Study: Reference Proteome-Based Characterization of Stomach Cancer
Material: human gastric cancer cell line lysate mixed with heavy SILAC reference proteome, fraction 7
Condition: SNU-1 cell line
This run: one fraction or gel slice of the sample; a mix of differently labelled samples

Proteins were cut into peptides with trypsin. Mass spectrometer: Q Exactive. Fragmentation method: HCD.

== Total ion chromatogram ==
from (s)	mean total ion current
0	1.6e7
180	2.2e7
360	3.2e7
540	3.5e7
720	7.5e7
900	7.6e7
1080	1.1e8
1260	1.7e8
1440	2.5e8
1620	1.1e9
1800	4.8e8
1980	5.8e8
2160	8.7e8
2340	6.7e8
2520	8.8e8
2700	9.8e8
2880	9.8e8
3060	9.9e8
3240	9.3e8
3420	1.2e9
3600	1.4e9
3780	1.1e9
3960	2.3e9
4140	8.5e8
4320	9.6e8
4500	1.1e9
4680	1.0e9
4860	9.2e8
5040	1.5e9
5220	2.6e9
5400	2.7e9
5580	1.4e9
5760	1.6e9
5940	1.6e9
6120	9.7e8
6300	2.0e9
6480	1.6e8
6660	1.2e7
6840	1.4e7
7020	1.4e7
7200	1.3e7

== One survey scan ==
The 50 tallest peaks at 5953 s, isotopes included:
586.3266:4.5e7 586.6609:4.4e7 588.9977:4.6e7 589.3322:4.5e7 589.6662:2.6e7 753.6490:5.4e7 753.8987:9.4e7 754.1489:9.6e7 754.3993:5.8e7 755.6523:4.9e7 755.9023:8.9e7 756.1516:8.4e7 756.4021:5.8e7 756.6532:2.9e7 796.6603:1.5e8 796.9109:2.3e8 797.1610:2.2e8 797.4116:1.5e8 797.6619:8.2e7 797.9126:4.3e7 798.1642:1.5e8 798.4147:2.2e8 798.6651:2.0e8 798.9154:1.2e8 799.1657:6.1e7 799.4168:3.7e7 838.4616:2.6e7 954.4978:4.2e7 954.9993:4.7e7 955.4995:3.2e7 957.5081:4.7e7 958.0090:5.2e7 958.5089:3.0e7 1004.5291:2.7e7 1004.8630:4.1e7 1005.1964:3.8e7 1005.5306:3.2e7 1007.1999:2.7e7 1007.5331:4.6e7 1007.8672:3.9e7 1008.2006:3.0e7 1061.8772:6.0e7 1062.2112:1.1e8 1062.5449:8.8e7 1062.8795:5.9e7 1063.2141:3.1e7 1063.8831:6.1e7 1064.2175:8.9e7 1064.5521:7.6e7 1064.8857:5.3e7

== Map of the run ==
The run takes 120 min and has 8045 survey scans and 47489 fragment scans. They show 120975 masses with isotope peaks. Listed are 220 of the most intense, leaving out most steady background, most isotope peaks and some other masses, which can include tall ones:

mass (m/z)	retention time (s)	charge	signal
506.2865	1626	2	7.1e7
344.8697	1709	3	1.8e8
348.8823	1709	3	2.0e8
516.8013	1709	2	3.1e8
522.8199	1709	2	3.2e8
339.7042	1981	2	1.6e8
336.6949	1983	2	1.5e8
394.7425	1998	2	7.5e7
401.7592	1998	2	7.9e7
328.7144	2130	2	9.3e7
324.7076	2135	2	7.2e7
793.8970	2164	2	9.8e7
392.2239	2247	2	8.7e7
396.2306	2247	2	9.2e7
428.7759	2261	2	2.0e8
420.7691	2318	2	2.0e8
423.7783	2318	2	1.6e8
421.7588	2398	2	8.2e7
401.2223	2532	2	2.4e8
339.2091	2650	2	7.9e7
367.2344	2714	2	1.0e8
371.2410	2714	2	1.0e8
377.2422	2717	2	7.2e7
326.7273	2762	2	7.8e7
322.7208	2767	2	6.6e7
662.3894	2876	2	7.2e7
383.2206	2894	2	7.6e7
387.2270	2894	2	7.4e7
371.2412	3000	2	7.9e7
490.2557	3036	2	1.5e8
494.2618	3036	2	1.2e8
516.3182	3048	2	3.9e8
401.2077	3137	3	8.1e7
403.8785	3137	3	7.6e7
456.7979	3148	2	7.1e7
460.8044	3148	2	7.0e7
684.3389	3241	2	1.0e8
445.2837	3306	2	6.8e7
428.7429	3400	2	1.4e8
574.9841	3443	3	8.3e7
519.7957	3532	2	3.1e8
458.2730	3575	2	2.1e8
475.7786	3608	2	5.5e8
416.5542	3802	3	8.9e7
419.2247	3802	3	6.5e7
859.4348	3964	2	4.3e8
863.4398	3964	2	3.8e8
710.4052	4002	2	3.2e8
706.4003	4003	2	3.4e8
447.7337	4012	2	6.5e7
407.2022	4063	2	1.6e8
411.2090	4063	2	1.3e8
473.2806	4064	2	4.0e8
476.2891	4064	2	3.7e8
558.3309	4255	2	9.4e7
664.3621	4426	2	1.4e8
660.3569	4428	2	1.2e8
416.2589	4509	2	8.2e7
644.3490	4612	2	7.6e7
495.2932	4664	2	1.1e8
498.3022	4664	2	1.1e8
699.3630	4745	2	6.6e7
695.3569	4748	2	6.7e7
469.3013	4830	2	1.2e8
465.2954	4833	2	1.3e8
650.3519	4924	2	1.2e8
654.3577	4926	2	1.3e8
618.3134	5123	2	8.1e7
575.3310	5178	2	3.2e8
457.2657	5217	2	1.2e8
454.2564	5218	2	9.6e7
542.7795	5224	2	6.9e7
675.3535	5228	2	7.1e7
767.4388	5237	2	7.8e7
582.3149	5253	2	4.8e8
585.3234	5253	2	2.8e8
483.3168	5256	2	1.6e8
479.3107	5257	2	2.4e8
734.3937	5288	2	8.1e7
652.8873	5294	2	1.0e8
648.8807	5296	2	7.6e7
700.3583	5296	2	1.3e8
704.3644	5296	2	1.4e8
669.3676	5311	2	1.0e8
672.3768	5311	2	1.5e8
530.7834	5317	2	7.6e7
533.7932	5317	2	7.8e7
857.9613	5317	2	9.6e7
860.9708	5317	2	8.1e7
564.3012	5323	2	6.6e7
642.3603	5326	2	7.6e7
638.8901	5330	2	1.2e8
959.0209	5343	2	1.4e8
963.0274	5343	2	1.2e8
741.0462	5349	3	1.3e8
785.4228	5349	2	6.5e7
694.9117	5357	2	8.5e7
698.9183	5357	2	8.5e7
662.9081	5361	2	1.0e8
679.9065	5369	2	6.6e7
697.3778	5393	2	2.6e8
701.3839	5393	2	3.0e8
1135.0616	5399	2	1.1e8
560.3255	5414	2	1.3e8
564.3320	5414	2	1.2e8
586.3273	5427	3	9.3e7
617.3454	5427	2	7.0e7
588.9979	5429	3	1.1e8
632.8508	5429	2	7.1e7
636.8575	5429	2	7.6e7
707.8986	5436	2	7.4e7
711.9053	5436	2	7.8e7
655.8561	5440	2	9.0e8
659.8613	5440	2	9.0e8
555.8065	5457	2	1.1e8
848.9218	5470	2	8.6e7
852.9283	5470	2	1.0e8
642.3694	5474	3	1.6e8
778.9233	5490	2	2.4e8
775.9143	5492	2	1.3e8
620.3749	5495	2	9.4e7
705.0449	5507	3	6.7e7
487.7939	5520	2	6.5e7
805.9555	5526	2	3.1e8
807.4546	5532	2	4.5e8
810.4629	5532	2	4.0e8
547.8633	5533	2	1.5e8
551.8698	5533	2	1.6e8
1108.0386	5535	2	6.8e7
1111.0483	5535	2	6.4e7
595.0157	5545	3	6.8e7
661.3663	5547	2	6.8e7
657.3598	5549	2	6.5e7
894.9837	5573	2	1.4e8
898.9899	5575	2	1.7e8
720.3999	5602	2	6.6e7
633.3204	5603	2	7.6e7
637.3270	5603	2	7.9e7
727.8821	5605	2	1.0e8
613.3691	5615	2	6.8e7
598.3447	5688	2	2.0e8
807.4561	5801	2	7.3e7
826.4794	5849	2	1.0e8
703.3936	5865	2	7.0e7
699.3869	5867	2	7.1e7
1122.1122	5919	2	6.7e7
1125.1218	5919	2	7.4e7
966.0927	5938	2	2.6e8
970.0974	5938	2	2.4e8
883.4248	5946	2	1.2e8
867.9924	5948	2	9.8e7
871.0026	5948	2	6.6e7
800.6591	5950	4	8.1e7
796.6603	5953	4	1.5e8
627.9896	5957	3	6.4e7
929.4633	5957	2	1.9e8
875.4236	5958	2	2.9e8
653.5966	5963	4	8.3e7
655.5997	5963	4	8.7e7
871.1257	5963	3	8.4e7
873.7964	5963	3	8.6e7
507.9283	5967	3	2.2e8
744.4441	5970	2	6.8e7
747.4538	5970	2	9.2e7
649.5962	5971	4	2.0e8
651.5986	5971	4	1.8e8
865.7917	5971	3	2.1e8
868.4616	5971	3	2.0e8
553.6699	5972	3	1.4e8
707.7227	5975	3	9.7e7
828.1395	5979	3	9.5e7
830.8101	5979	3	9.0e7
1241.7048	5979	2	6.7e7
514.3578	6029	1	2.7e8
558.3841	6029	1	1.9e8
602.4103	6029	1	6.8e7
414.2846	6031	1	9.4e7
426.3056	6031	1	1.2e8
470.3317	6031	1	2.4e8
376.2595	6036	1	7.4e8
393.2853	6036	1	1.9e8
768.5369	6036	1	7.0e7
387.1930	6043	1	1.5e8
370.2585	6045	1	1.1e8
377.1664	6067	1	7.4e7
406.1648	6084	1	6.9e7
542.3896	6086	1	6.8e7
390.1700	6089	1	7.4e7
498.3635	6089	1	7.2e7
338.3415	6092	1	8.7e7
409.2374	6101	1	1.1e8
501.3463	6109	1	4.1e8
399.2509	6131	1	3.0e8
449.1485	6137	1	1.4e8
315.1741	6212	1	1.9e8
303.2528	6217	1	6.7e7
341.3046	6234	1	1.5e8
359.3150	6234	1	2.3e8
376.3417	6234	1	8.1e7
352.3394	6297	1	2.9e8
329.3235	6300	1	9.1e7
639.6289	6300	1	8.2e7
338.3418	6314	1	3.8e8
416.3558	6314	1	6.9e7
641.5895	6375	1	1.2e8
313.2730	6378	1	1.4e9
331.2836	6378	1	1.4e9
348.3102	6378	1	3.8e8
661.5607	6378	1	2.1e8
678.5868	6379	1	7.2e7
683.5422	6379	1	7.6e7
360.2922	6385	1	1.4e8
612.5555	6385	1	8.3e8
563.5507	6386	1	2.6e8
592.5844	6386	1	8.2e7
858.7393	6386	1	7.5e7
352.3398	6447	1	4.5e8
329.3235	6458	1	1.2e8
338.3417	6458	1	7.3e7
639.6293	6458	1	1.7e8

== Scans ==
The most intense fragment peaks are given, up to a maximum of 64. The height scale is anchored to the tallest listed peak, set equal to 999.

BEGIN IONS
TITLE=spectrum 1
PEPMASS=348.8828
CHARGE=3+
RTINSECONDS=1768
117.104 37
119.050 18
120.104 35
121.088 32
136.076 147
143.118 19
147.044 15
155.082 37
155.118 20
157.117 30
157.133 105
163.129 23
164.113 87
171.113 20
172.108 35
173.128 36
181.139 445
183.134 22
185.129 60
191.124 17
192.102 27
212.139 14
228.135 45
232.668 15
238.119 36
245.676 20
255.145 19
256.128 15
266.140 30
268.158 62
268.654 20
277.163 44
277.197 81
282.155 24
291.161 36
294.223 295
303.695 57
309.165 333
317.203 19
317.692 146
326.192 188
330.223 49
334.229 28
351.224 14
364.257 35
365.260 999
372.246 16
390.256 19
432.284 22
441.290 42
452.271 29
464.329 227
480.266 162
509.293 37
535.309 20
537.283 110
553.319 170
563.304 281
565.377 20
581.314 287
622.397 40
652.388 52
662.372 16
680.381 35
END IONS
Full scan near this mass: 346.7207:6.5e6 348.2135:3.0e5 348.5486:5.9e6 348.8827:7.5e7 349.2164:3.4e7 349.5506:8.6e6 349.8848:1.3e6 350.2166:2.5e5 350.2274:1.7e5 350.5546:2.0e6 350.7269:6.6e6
Best hit: YR(+6.02)PGTVALR(+6.02) (99%)
Source protein: Histone H3.3 (H3-3A, P84243) (or a close relative)
Peak labels: immonium Y 136.076, internal VA-CO 143.118, internal PG 155.082, internal AL-CO 157.133, y1-H2O 163.129, y1-NH3 164.113, internal VA 171.113, y1 181.139, y3 2+ 183.134, internal AL 185.129, y4 2+ 232.668, internal PGT-H2O 238.119, internal PGT 256.128, y2-NH3 277.197, b5-H2O 2+ 282.155, b5 2+ 291.161, y2 294.223, b2-NH3 309.165, internal R(+6.02)PG 317.203, b2 326.192, y7-H2O 2+ 351.224, y3 365.260, y8-H2O 2+ 432.284, y8 2+ 441.290, a4 452.271, y4 464.329, b4 480.266, a5 553.319, b5-H2O 563.304, y5 565.377, b5 581.314, y6 622.397, a6 652.388, b6-H2O 662.372, b6 680.381

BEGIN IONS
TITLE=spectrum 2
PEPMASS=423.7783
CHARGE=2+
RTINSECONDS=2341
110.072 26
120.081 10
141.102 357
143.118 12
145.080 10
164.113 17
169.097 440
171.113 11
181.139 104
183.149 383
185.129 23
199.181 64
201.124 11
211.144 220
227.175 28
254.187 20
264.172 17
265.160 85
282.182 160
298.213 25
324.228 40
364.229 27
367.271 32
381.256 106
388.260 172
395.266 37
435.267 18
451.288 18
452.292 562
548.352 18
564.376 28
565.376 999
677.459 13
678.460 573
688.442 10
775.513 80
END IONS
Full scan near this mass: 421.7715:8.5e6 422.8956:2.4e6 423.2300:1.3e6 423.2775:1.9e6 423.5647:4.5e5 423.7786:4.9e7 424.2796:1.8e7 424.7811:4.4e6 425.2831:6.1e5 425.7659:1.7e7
Best hit: APIIAVTR(+6.02) (99%)
Source protein: Pyruvate kinase PKM (PKM, P14618)
Peak labels: a2 141.102, internal AV-CO 143.118, y1-NH3 164.113, b2 169.097, internal AV 171.113, y1 181.139, internal PI-CO 183.149, internal IA 185.129, internal II-CO 199.181, internal VT 201.124, internal PI 211.144, internal II 227.175, a3 254.187, b3-H2O 264.172, y2-NH3 265.160, b3 282.182, internal IIA 298.213, internal PII 324.228, y3-NH3 364.229, a4 367.271, y3 381.256, y7 2+ 388.260, b4 395.266, y4-NH3 435.267, y4 452.292, y5-NH3 548.352, b6 565.376, y6 678.460, y7 775.513

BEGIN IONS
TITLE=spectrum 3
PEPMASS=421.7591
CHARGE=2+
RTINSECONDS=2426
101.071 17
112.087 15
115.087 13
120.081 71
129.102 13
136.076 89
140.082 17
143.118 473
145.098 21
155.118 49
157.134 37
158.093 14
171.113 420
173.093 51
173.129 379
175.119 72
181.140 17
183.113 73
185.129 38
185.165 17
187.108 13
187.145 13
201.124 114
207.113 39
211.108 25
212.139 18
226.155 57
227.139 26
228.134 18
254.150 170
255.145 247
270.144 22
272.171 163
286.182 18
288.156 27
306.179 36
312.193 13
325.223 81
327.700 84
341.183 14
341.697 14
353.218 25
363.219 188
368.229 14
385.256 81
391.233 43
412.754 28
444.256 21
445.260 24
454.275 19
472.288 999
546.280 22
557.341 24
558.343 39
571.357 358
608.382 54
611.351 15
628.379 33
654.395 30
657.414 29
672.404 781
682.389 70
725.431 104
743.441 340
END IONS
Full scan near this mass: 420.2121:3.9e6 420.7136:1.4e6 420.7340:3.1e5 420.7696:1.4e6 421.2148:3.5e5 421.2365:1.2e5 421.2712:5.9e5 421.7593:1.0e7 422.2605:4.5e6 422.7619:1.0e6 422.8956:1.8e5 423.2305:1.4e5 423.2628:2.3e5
Best hit: VATVSLPR (99%)
Source protein: Trypsin (P00761, Sus scrofa), a common contaminant
Peak labels: immonium R-NH3 112.087, a2 143.118, internal AT-CO 145.098, y1-NH3 158.093, b2 171.113, internal AT 173.093, internal TV-CO 173.129, y1 175.119, internal TV-H2O 183.113, internal VS 187.108, internal TV 201.124, y4-NH3 2+ 228.134, b3-H2O 254.150, y2-NH3 255.145, internal TVS-H2O 270.144, y2 272.171, y5 2+ 286.182, internal TVS 288.156, y6-H2O 2+ 327.700, b4-H2O 353.218, y7-H2O 2+ 363.219, y3-NH3 368.229, y3 385.256, precursor-H2O 2+ 412.754, y4-H2O 454.275, y4 472.288, y5 571.357, y6-H2O 654.395, y6 672.404, y7-H2O 725.431, y7 743.441

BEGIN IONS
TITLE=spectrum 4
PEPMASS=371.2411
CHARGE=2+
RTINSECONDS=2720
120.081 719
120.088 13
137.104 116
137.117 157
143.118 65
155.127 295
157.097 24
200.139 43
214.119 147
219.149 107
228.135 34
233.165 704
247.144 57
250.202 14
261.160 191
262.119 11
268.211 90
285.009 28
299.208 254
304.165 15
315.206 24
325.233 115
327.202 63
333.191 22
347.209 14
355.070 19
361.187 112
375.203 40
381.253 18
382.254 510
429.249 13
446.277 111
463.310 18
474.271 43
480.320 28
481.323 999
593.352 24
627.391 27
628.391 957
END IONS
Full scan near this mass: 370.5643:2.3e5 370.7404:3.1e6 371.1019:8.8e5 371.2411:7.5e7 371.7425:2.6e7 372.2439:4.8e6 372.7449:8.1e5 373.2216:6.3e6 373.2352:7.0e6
Best hit: LFVGGIK(+8.01) (45%); alternatively IFVGGIK(+8.01) (25%); alternatively LFVGGLK(+8.01) (25%)
Source protein: Heterogeneous nuclear ribonucleoproteins A2/B1 (HNRNPA2B1, P22626) (or a close relative)
Peak labels (first sequence): immonium F 120.081, y1-H2O 137.117, y1 155.127, internal VG 157.097, internal VGG 214.119, internal FV-CO 219.149, internal GGI 228.135, a2 233.165, internal FV 247.144, y2-H2O 250.202, b2 261.160, y2 268.211, internal FVG 304.165, y3 325.233, internal VGGI 327.202, internal FVGG 361.187, y4 382.254, a5 446.277, b5 474.271, y5 481.323, y6 628.391

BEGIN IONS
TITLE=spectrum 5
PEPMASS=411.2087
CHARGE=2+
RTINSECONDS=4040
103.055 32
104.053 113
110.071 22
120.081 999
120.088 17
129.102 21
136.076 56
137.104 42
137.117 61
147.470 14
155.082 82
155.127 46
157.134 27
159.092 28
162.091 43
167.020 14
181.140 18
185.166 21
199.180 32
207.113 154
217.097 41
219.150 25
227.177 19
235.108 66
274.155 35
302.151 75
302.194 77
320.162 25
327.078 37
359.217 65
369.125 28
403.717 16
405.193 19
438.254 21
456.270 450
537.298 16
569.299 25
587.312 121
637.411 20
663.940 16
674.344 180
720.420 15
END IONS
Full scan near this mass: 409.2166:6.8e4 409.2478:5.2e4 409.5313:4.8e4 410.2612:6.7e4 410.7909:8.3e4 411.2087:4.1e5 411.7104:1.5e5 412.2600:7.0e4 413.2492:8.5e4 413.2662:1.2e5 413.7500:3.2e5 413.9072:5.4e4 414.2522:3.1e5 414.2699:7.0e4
Best hit: FSMPGFK(+8.01) (99%)
Source protein: Neuroblast differentiation-associated protein AHNAK (AHNAK, Q09666)
Peak labels: immonium M 104.053, immonium F 120.081, y1-H2O 137.117, internal PG 155.082, y1 155.127, a2 207.113, b2-H2O 217.097, b2 235.108, internal PGF 302.151, y2 302.194, y3 359.217, y4 456.270, y5 587.312, y6 674.344

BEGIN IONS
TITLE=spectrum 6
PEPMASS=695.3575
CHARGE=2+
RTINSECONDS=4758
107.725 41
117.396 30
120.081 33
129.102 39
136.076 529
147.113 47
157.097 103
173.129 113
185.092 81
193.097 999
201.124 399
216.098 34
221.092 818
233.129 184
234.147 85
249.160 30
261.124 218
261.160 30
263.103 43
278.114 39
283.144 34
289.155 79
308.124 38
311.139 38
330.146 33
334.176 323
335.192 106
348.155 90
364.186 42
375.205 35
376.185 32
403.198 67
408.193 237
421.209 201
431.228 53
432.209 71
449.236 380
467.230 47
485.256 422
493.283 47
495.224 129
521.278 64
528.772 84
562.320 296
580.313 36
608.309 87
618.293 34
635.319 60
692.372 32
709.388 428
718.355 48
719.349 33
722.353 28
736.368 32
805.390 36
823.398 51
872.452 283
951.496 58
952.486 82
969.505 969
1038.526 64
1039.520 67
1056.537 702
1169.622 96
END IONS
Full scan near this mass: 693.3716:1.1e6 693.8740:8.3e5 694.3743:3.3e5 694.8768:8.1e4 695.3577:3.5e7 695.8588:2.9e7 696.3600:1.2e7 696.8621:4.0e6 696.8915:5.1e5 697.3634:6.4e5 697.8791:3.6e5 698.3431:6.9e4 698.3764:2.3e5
Best hit: GYISPYFINTSK (99%)
Source protein: 60 kDa heat shock protein, mitochondrial (HSPD1, P10809)
Peak labels: immonium F 120.081, y1-H2O 129.102, immonium Y 136.076, y1 147.113, internal SP-CO 157.097, internal IS-CO 173.129, internal SP 185.092, a2 193.097, internal IS 201.124, internal NT 216.098, b2 221.092, internal PY-CO 233.129, y2 234.147, internal PY 261.124, internal FI 261.160, internal YF-CO 283.144, internal YF 311.139, internal SPY-H2O 330.146, b3 334.176, y3 335.192, internal SPY 348.155, internal YIS 364.186, internal FIN 375.205, b4-H2O 403.198, internal PYF 408.193, b4 421.209, y4-H2O 431.228, y4-NH3 432.209, y4 449.236, y8 2+ 485.256, internal SPYF 495.224, internal PYFI 521.278, y9 2+ 528.772, y5 562.320, internal PYFIN 635.319, y6 709.388, internal PYFINT 736.368, y7 872.452, y8-H2O 951.496, y8-NH3 952.486, y8 969.505, y9-H2O 1038.526, y9-H2O isotope 1039.520, y9 1056.537, y10 1169.622

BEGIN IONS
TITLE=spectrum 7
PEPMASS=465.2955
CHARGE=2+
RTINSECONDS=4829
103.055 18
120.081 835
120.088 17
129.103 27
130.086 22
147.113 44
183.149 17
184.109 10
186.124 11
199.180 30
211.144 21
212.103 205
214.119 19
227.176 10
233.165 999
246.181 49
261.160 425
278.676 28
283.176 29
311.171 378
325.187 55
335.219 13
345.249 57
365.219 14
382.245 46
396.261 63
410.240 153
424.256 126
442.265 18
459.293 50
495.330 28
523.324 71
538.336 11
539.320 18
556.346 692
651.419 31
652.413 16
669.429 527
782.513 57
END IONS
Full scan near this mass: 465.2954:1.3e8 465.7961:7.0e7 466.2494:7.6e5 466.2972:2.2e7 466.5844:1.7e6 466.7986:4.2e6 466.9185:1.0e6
Best hit: FIIPNVVK (99%)
Source protein: L-lactate dehydrogenase A chain (LDHA, P00338)
Peak labels: immonium F 120.081, y1-H2O 129.103, y1-NH3 130.086, y1 147.113, internal IP-CO 183.149, internal PN-CO 184.109, internal NV-CO 186.124, internal II-CO 199.180, internal IP 211.144, internal PN 212.103, internal NV 214.119, internal II 227.176, a2 233.165, y2 246.181, b2 261.160, y5 2+ 278.676, internal PNV 311.171, internal IPN 325.187, y6 2+ 335.219, y3 345.249, internal PNVV 410.240, internal IPNV 424.256, y4-NH3 442.265, y4 459.293, y5-NH3 539.320, y5 556.346, y6 669.429, y7 782.513

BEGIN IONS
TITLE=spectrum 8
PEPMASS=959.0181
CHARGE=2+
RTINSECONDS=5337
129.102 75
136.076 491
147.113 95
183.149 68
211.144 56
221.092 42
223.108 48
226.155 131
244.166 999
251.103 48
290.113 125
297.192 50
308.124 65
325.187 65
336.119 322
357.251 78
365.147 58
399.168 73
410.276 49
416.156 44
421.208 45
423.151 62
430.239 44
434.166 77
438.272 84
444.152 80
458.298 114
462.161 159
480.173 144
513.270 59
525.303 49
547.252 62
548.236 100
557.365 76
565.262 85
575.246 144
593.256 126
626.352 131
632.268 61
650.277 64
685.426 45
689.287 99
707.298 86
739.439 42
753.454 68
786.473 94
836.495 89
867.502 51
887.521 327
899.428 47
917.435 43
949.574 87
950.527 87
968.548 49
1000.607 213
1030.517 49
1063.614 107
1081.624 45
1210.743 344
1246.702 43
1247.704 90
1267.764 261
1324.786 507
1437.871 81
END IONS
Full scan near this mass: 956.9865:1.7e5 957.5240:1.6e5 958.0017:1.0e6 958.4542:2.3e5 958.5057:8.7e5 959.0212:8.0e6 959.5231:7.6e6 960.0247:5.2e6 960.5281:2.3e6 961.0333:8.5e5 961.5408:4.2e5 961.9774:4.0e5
Best hit: GSYGDLGGPIITTQVTIPK (99%)
Source protein: Heterogeneous nuclear ribonucleoprotein K (HNRNPK, P61978)
Peak labels: y1-H2O 129.102, immonium Y 136.076, y1 147.113, internal PI-CO 183.149, internal PI 211.144, internal YG 221.092, internal SY-CO 223.108, y2-H2O 226.155, y2 244.166, internal SY 251.103, b3-H2O 290.113, b3 308.124, internal LGGP 325.187, internal YGD 336.119, y3 357.251, b4 365.147, internal SYGD 423.151, y4 458.298, b5-H2O 462.161, b5 480.173, y5 557.365, a6 565.262, b6-H2O 575.246, b6 593.256, b7-H2O 632.268, b7 650.277, y6 685.426, b8-H2O 689.287, b8 707.298, y7 786.473, y8 887.521, b10-H2O 899.428, b10 917.435, y9 1000.607, b11 1030.517, y11 1210.743, y12 1267.764, y13 1324.786, y14 1437.871

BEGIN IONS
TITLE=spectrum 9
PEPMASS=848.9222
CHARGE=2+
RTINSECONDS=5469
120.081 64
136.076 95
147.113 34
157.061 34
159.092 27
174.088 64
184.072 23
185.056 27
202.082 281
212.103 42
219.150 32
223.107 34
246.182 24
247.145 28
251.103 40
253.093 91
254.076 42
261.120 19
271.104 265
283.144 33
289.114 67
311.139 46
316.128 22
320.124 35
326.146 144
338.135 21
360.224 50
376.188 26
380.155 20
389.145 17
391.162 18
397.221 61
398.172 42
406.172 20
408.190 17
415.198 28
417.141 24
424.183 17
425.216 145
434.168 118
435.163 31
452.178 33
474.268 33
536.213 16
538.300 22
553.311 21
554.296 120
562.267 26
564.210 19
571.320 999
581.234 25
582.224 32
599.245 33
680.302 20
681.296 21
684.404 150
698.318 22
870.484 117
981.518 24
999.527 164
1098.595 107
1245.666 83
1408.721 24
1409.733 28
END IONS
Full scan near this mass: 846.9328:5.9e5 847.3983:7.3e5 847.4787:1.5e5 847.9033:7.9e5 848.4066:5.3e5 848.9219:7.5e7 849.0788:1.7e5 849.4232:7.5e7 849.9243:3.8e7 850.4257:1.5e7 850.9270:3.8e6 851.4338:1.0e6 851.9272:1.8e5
Best hit: NSSYFVEWIPNNVK (99%)
Source protein: Tubulin beta-4B chain (TUBB4B, P68371) (or a close relative)
Peak labels: immonium F 120.081, immonium Y 136.076, y1 147.113, immonium W 159.092, a2 174.088, b2-H2O 184.072, b2-NH3 185.056, b2 202.082, internal PN 212.103, internal FV-CO 219.150, internal SY-CO 223.107, y2 246.182, internal FV 247.145, internal SY 251.103, a3 261.120, b3-H2O 271.104, internal YF-CO 283.144, b3 289.114, internal YF 311.139, internal EW 316.128, internal SSY-H2O 320.124, internal PNN 326.146, internal SSY 338.135, y3 360.224, internal FVE 376.188, internal WIP 397.221, internal SYF 398.172, internal VEW 415.198, a4 424.183, internal PNNV 425.216, b4-H2O 434.168, b4 452.178, y4 474.268, y5-NH3 554.296, internal FVEW 562.267, y5 571.320, b5-H2O 581.234, b5-NH3 582.224, b5 599.245, b6-H2O 680.302, y6 684.404, b6 698.318, y7 870.484, y8-H2O 981.518, y8 999.527, y9 1098.595, y10 1245.666, y11 1408.721, y11 isotope 1409.733

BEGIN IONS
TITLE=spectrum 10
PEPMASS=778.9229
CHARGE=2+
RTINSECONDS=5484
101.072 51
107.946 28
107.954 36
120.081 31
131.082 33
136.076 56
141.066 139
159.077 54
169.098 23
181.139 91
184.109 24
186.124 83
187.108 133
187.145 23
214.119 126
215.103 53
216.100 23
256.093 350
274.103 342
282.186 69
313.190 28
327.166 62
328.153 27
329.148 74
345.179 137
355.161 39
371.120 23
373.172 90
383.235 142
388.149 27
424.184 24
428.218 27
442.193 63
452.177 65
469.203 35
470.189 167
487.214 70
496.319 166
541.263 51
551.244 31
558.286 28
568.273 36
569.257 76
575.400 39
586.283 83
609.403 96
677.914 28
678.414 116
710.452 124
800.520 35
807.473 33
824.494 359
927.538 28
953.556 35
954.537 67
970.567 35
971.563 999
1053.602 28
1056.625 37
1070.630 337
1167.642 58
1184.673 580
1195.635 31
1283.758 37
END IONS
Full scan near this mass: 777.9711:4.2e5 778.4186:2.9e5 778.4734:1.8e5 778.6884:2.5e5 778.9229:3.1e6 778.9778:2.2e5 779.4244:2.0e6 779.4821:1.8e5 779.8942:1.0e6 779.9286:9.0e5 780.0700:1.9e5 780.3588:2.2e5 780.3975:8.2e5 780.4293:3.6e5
Best hit: GTDVNVFNTILTTR(+6.02) (99%)
Source protein: Annexin A1 (ANXA1, P04083)
Peak labels: immonium F 120.081, a2 131.082, b2-H2O 141.066, b2 159.077, y1 181.139, internal VN-CO 186.124, internal DV-CO 187.108, internal VN 214.119, internal DV 215.103, internal NT 216.100, b3-H2O 256.093, b3 274.103, y2 282.186, internal VNV 313.190, internal DVN 329.148, a4 345.179, b4-H2O 355.161, b4 373.172, y3 383.235, b5-H2O 469.203, b5-NH3 470.189, b5 487.214, y4 496.319, a6 558.286, b6-H2O 568.273, b6-NH3 569.257, b6 586.283, y5 609.403, y6 710.452, y7-NH3 807.473, y7 824.494, y8-H2O 953.556, y8-NH3 954.537, y8 971.563, y9-NH3 1053.602, y9 1070.630, y10-NH3 1167.642, y10 1184.673

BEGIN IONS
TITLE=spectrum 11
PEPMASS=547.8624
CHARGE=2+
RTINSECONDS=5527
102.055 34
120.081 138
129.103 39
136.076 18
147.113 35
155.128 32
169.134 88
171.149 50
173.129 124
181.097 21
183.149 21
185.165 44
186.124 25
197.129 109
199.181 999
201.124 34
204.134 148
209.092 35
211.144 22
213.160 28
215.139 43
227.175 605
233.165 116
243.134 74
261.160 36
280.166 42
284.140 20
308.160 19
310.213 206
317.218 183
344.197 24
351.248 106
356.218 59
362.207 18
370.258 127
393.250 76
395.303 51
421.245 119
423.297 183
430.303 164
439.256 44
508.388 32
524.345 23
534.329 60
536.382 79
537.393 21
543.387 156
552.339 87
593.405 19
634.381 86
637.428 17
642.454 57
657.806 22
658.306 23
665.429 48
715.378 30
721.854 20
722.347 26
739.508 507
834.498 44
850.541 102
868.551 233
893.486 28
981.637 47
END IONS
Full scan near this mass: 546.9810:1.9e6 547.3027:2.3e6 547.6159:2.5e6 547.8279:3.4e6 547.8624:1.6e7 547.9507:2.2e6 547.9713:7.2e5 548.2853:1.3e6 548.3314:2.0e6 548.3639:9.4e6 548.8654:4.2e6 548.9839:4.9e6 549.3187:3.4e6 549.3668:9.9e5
Best hit: LLEPVLLLGK (99%)
Source protein: Small ribosomal subunit protein uS9 (RPS16, P62249)
Peak labels: immonium E 102.055, y1-H2O 129.103, y1 147.113, internal PV-CO 169.134, internal VL-CO 185.165, y2-H2O 186.124, internal PV 197.129, a2 199.181, y2 204.134, internal VL 213.160, internal LE-CO 215.139, b2 227.175, internal LE 243.134, internal PVL 310.213, y3 317.218, b3 356.218, y7 2+ 370.258, internal PVLL 423.297, y4 430.303, internal LEPV 439.256, a5 524.345, b5-H2O 534.329, internal PVLLL 536.382, y5 543.387, b5 552.339, internal PVLLLG 593.405, a6 637.428, y6 642.454, b6 665.429, y7 739.508, y8-H2O 850.541, y8 868.551, y9 981.637

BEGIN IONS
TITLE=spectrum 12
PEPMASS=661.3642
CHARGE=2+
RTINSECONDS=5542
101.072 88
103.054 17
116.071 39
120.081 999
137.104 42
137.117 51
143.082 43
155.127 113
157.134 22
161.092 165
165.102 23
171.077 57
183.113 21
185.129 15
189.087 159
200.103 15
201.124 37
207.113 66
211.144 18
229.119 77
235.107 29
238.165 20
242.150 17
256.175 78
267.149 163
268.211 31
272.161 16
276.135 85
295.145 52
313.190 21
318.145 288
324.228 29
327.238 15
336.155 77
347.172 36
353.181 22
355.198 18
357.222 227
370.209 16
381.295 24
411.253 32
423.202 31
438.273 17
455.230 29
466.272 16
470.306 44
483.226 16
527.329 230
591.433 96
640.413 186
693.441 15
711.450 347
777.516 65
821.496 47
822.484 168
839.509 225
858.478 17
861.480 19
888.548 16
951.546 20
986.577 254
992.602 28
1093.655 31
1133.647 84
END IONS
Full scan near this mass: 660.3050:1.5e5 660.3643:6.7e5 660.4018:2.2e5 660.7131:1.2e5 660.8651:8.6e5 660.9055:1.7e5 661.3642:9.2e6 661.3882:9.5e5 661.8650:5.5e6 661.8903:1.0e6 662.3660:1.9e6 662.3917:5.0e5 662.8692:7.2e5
Best hit: TSFFQALGITTK(+8.01) (99%)
Source protein: Large ribosomal subunit protein uL10 (RPLP0, P05388) (or a close relative)
Peak labels: immonium Q 101.072, immonium F 120.081, y1-H2O 137.117, y1 155.127, internal AL-CO 157.134, a2 161.092, b2-H2O 171.077, internal AL 185.129, b2 189.087, internal QA 200.103, internal SF-CO 207.113, internal SF 235.107, y2-H2O 238.165, internal ALG 242.150, y2 256.175, internal FF-CO 267.149, internal GIT 272.161, internal FQ 276.135, internal FF 295.145, internal QAL 313.190, b3-H2O 318.145, b3 336.155, internal FQA 347.172, y3 357.222, internal QALG 370.209, y8-H2O 2+ 411.253, internal FFQ 423.202, a4 455.230, y4 470.306, b4 483.226, y5 527.329, y6 640.413, y7-H2O 693.441, y7 711.450, y8-H2O 821.496, y8-NH3 822.484, y8 839.509, y9 986.577, y10 1133.647

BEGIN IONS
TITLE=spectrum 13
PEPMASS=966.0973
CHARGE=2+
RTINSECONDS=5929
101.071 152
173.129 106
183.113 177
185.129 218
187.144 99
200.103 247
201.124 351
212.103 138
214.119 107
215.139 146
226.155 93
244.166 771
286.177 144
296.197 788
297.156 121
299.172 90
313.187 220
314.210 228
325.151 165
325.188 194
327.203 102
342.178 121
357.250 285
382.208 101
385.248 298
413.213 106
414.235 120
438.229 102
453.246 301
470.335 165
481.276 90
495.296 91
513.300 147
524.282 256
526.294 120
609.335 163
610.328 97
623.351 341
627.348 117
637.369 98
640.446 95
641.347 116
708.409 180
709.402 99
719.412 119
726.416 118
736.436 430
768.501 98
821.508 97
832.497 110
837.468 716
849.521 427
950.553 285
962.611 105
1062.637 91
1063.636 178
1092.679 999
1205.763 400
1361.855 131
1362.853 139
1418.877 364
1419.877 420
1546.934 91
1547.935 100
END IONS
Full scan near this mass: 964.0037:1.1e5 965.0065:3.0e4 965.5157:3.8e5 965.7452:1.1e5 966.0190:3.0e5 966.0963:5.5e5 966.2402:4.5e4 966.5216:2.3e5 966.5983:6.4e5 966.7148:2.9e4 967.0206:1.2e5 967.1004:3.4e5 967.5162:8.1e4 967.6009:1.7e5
Best hit: VTIAQGGVLPNIQAVLLPK (90%)
Source protein: Histone H2AX (H2AX, P16104) (or a close relative)
Peak labels: immonium Q 101.071, a2 173.129, b2-H2O 183.113, internal IA 185.129, internal TI-CO 187.144, internal AQ 200.103, b2 201.124, internal PN 212.103, internal GGV 214.119, internal TI 215.139, y2-H2O 226.155, y2 244.166, internal TIA 286.177, b3-H2O 296.197, internal QAV 299.172, internal IAQ 313.187, b3 314.210, internal LPN 325.188, internal GGVL 327.203, internal QGGV 342.178, y3 357.250, b4 385.248, internal TIAQ 414.235, internal PNIQ 453.246, y4 470.335, b5-H2O 495.296, b5 513.300, internal PNIQA 524.282, b7-H2O 609.335, internal PNIQAV 623.351, b7 627.348, y6 640.446, b8-H2O 708.409, b8 726.416, y7 768.501, y10 1092.679, y11 1205.763, y13 1361.855, y13 isotope 1362.853, y14 1418.877, y14 isotope 1419.877, y15 1546.934, y15 isotope 1547.935

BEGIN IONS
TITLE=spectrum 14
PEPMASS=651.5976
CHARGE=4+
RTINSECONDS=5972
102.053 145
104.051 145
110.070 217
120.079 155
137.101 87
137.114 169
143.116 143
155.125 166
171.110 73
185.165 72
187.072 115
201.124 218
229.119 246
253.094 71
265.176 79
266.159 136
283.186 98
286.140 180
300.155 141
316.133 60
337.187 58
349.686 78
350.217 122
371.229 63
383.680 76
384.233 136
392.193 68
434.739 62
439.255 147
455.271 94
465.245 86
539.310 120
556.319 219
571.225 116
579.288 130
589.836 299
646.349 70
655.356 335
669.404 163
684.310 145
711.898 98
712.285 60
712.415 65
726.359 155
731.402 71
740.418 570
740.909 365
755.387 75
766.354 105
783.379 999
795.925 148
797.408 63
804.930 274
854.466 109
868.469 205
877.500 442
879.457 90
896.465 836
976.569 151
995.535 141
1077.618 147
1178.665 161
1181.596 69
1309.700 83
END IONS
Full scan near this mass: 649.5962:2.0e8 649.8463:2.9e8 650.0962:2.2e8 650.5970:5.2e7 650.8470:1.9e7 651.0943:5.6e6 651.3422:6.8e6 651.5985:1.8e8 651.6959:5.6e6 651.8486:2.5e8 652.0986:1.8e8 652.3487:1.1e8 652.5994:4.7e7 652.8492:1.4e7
Best hit: VIHDNFGIVEGLMTTVHAITATQK(+8.01) (99%)
Source protein: Glyceraldehyde-3-phosphate dehydrogenase (GAPDH, P04406)
Peak labels: immonium M 104.051, immonium H 110.070, immonium F 120.079, y1 155.125, a2 185.165, internal EG 187.072, internal TV 201.124, internal VE 229.119, internal HD 253.094, y2-H2O 265.176, y2-NH3 266.159, y2 283.186, internal VEG 286.140, internal EGL 300.155, b3 350.217, b7-NH3 2+ 383.680, y3 384.233, b7 2+ 392.193, y8 2+ 439.255, y4 455.271, b4 465.245, y10 2+ 539.310, y5 556.319, b5 579.288, y11 2+ 589.836, y12-H2O 2+ 646.349, y12 2+ 655.356, y6 669.404, y13 2+ 711.898, b6 726.359, y14-H2O 2+ 731.402, a7 755.387, b7-NH3 766.354, b7 783.379, y15-H2O 2+ 795.925, y15 2+ 804.930, y16 2+ 854.466, precursor 3+ 868.469, y8 877.500, b8 896.465, y9 976.569, b9 995.535, y10 1077.618, y11 1178.665, b11 1181.596, y12 1309.700

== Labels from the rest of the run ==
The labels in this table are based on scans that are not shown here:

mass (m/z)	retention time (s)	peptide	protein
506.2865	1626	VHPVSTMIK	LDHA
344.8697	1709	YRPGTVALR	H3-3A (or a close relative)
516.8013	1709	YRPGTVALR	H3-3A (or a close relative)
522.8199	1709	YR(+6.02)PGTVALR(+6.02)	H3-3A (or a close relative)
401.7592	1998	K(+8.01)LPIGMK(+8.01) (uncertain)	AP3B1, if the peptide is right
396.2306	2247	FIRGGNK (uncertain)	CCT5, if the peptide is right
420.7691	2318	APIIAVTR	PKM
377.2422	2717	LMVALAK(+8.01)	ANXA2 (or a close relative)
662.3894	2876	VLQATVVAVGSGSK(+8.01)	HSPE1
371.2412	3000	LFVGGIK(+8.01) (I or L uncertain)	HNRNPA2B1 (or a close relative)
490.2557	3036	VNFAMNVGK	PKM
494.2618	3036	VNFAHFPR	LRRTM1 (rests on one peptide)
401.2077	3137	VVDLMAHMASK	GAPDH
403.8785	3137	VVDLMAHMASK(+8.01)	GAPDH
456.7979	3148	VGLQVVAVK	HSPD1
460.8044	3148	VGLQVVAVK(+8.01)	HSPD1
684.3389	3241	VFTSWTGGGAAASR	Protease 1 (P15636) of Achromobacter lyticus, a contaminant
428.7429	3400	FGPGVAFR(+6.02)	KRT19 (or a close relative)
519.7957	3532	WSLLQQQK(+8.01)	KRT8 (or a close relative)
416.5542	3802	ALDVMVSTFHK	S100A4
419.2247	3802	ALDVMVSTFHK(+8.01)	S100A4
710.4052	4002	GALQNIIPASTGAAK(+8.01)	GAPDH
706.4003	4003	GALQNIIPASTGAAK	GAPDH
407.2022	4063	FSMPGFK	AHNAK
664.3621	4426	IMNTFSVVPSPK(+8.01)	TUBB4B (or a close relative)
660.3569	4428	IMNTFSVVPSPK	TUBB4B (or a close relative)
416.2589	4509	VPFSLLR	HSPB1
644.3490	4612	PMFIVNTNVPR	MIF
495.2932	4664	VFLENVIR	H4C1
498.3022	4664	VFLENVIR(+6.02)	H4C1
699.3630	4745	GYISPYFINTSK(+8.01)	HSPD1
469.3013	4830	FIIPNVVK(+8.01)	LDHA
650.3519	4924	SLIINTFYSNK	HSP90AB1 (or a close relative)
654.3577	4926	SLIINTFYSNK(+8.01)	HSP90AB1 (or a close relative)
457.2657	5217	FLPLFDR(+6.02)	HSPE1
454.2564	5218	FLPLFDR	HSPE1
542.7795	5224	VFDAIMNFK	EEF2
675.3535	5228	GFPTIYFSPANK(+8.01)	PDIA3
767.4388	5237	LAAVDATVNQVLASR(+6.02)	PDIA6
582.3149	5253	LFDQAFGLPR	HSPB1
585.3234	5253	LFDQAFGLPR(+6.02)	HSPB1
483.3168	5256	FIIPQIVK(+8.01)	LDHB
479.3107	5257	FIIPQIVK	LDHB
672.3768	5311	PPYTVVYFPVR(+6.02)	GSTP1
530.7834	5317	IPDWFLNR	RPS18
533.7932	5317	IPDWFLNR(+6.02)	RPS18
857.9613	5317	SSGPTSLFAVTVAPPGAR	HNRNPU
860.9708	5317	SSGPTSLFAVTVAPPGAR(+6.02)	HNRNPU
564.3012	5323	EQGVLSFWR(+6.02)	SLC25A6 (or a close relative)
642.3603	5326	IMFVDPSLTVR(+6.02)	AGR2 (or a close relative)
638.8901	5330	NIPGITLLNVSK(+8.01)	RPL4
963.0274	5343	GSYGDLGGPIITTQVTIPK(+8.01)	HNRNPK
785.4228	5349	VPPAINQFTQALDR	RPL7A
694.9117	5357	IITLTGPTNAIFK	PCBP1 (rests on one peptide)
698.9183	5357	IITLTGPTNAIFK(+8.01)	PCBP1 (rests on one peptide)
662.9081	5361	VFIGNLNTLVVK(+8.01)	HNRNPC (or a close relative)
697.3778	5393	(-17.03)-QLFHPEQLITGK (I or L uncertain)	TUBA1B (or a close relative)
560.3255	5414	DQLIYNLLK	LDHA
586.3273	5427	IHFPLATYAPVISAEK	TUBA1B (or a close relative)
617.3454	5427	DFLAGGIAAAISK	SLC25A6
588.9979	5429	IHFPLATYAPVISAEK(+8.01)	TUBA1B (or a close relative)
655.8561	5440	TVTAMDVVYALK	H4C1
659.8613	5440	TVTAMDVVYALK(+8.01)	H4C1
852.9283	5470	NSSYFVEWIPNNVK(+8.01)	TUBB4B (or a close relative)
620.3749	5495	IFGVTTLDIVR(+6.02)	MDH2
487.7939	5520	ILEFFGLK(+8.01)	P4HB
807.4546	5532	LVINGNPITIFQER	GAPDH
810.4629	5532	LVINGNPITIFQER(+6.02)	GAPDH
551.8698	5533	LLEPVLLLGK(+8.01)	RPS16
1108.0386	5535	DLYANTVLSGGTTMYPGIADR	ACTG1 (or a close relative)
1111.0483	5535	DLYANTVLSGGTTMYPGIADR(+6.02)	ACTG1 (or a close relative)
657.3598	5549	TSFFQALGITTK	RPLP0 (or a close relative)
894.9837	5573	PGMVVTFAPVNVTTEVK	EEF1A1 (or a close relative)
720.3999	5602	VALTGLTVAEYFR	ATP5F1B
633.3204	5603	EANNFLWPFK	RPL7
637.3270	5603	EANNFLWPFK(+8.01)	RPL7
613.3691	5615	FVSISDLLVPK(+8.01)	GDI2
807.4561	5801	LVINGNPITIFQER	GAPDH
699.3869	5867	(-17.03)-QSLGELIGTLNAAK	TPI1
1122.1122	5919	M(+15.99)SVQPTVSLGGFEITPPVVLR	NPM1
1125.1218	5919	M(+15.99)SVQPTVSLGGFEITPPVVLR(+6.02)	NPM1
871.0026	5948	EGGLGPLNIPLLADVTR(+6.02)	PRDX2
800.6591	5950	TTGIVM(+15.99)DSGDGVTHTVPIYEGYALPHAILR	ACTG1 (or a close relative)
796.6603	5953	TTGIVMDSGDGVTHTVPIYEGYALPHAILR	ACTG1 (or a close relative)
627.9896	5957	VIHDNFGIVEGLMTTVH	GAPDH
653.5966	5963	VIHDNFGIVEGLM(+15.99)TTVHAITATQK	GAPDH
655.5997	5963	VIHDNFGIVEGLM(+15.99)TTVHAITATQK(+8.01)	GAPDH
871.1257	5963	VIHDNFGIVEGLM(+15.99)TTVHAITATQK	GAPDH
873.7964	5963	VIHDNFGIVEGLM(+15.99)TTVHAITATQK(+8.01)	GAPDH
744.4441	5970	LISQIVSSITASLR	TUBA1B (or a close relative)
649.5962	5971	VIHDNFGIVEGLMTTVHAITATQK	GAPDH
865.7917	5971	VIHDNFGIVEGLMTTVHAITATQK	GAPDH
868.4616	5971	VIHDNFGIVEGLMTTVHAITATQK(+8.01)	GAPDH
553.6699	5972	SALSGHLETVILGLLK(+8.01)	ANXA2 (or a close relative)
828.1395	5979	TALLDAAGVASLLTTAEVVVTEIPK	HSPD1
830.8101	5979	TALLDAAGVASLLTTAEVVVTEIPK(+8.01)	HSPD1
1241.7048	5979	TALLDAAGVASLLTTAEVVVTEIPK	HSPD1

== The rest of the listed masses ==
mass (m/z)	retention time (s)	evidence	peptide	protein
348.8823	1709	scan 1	YR(+6.02)PGTVALR(+6.02)	H3-3A (or a close relative)
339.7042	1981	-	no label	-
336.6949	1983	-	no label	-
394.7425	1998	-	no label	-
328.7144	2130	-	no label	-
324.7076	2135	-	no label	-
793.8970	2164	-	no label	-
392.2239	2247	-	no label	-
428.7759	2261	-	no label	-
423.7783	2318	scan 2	APIIAVTR(+6.02)	PKM
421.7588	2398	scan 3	VATVSLPR	Trypsin (P00761) of Sus scrofa, a contaminant
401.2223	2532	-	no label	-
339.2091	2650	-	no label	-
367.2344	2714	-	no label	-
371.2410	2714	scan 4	LFVGGIK(+8.01) (I or L uncertain)	HNRNPA2B1 (or a close relative)
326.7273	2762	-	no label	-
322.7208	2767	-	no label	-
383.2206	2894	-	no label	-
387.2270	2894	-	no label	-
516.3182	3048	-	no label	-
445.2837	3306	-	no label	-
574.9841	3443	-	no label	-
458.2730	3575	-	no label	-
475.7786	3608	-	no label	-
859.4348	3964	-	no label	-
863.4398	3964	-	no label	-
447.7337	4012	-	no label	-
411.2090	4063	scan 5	FSMPGFK(+8.01)	AHNAK
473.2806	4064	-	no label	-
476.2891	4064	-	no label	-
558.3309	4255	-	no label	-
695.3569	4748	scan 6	GYISPYFINTSK	HSPD1
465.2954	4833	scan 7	FIIPNVVK	LDHA
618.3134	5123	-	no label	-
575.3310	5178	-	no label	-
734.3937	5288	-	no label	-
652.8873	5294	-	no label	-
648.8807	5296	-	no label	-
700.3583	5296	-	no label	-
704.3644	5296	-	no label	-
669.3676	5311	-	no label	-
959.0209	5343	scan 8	GSYGDLGGPIITTQVTIPK	HNRNPK
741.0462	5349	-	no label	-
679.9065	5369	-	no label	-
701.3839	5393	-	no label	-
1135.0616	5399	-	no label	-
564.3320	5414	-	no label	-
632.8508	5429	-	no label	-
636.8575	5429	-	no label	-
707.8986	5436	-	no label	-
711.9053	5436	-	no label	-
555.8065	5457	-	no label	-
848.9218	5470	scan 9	NSSYFVEWIPNNVK	TUBB4B (or a close relative)
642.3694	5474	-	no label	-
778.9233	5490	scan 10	GTDVNVFNTILTTR(+6.02)	ANXA1
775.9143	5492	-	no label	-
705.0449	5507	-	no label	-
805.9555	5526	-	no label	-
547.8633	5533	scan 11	LLEPVLLLGK	RPS16
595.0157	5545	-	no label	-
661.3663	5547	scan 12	TSFFQALGITTK(+8.01)	RPLP0 (or a close relative)
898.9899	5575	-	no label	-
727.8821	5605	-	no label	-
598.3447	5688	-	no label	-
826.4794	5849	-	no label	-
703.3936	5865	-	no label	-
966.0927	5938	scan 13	VTIAQGGVLPNIQAVLLPK	H2AX (or a close relative)
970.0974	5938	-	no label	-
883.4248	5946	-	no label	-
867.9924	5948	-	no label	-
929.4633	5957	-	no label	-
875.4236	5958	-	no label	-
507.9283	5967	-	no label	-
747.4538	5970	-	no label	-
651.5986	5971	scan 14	VIHDNFGIVEGLMTTVHAITATQK(+8.01)	GAPDH
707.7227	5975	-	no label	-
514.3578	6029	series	likely an ethoxylated polymer, in a series 44.026 Da apart in neutral mass	-
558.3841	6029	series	likely an ethoxylated polymer, in a series 44.026 Da apart in neutral mass	-
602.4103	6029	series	likely an ethoxylated polymer, in a series 44.026 Da apart in neutral mass	-
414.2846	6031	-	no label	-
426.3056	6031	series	likely an ethoxylated polymer, in a series 44.026 Da apart in neutral mass	-
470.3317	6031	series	likely an ethoxylated polymer, in a series 44.026 Da apart in neutral mass	-
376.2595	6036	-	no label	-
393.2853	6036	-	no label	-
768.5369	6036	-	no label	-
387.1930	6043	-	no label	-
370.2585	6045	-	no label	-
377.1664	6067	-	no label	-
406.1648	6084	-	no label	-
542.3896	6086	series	likely an ethoxylated polymer, in a series 44.026 Da apart in neutral mass	-
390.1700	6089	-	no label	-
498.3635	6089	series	likely an ethoxylated polymer, in a series 44.026 Da apart in neutral mass	-
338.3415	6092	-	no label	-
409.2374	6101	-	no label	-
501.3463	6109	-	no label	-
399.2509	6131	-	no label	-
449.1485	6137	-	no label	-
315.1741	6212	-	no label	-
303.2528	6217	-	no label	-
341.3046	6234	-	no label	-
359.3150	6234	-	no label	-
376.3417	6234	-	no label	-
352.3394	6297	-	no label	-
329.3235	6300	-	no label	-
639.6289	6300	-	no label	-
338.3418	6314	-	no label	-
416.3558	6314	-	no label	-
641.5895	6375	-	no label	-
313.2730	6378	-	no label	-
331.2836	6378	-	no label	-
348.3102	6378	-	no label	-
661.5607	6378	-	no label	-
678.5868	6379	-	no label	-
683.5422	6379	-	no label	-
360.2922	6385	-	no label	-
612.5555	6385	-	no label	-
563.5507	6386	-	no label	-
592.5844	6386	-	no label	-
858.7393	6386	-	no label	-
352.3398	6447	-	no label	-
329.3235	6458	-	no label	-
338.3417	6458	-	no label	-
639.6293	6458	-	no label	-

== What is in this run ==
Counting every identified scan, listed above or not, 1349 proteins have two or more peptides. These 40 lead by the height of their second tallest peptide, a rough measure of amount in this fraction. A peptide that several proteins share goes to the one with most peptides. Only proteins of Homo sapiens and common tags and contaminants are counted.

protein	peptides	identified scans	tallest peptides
Glyceraldehyde-3-phosphate dehydrogenase (GAPDH, P04406)	27	174	4.5e8 3.4e8 2.5e8
Histone H2AX (H2AX, P16104) (or a close relative)	10	34	5.8e8 2.6e8 2.1e8
Actin, cytoplasmic 2 (ACTG1, P63261) (or a close relative)	27	114	2.3e8 1.5e8 6.8e7
Pyruvate kinase PKM (PKM, P14618)	19	68	2.0e8 1.5e8 1.8e7
Elongation factor 1-alpha 1 (EEF1A1, P68104) (or a close relative)	13	113	3.1e8 1.4e8 5.3e7
Tubulin beta-4B chain (TUBB4B, P68371)	22	101	2.7e8 1.4e8 1.0e8
L-lactate dehydrogenase A chain (LDHA, P00338)	11	47	1.3e8 1.3e8 7.1e7
14-3-3 protein zeta/delta (YWHAZ, P63104)	5	12	1.2e8 1.2e8 5.5e5
Histone H4 (H4C1, P62805)	6	67	9.0e8 1.1e8 8.7e6
60 kDa heat shock protein, mitochondrial (HSPD1, P10809)	14	50	1.7e8 1.1e8 9.5e7
Tubulin alpha-1B chain (TUBA1B, P68363) (or a close relative)	12	50	2.6e8 1.1e8 6.8e7
Heat shock protein beta-1 (HSPB1, P04792)	12	44	4.8e8 8.2e7 3.0e7
10 kDa heat shock protein, mitochondrial (HSPE1, P61604)	2	22	1.2e8 7.2e7
Annexin A2 (ANXA2, P07355)	6	12	1.4e8 7.2e7 3.1e7
Triosephosphate isomerase (TPI1, P60174)	6	26	2.9e8 7.1e7 5.7e7
Elongation factor 2 (EEF2, P13639)	17	74	1.1e8 6.9e7 4.1e7
ADP/ATP translocase 3 (SLC25A6, P12236)	2	12	7.0e7 6.6e7
ATP synthase F(1) complex subunit beta, mitochondrial (ATP5F1B, P06576)	8	37	6.6e7 6.1e7 4.3e7
ADP/ATP translocase 1 (SLC25A4, P12235)	10	26	1.0e8 5.9e7 4.3e7
Large ribosomal subunit protein uL30 (RPL7, P18124)	6	22	7.9e7 5.7e7 1.2e7
Large ribosomal subunit protein eL13 (RPL13, P26373)	4	17	6.0e7 5.6e7 3.3e7
L-lactate dehydrogenase B chain (LDHB, P07195)	7	28	2.4e8 5.5e7 4.1e7
Alpha-enolase (ENO1, P06733)	17	96	5.7e7 5.4e7 4.8e7
Histone H3.3 (H3-3A, P84243) (or a close relative)	4	42	3.2e8 5.3e7 3.6e6
Heat shock protein HSP 90-beta (HSP90AB1, P08238)	20	87	1.3e8 5.1e7 3.0e7
Annexin A1 (ANXA1, P04083)	3	20	2.4e8 4.9e7 1.3e7
Trypsin (P00761, Sus scrofa), a common contaminant	7	21	8.2e7 4.8e7 1.1e7
Profilin-1 (PFN1, P07737)	7	30	1.2e8 4.6e7 3.1e7
Filamin-B (FLNB, O75369)	38	129	4.8e7 4.4e7 2.0e7
Fatty acid synthase (FASN, P49327)	37	121	4.3e7 4.3e7 2.8e7
Small ribosomal subunit protein uS13 (RPS18, P62269)	4	23	7.8e7 4.1e7 1.4e7
Heterogeneous nuclear ribonucleoproteins A2/B1 (HNRNPA2B1, P22626)	8	25	1.0e8 3.9e7 6.2e6
Phosphoglycerate kinase 1 (PGK1, P00558)	8	51	5.7e7 3.8e7 2.2e7
Small ribosomal subunit protein uS5 (RPS2, P15880)	6	21	4.0e7 3.7e7 1.3e7
Prohibitin-2 (PHB2, Q99623)	5	19	5.7e7 3.7e7 1.4e7
Glucose-6-phosphate isomerase (GPI, P06744)	12	41	5.9e7 3.6e7 2.5e7
Small ribosomal subunit protein uS8 (RPS15A, P62244)	3	13	3.7e7 3.6e7 1.5e7
Fructose-bisphosphate aldolase A (ALDOA, P04075)	15	84	7.6e7 3.5e7 2.5e7
Large ribosomal subunit protein uL10 (RPLP0, P05388)	9	30	6.8e7 3.5e7 1.3e7
Aldehyde dehydrogenase 1A1 (ALDH1A1, P00352)	5	7	4.2e7 3.5e7 7.1e6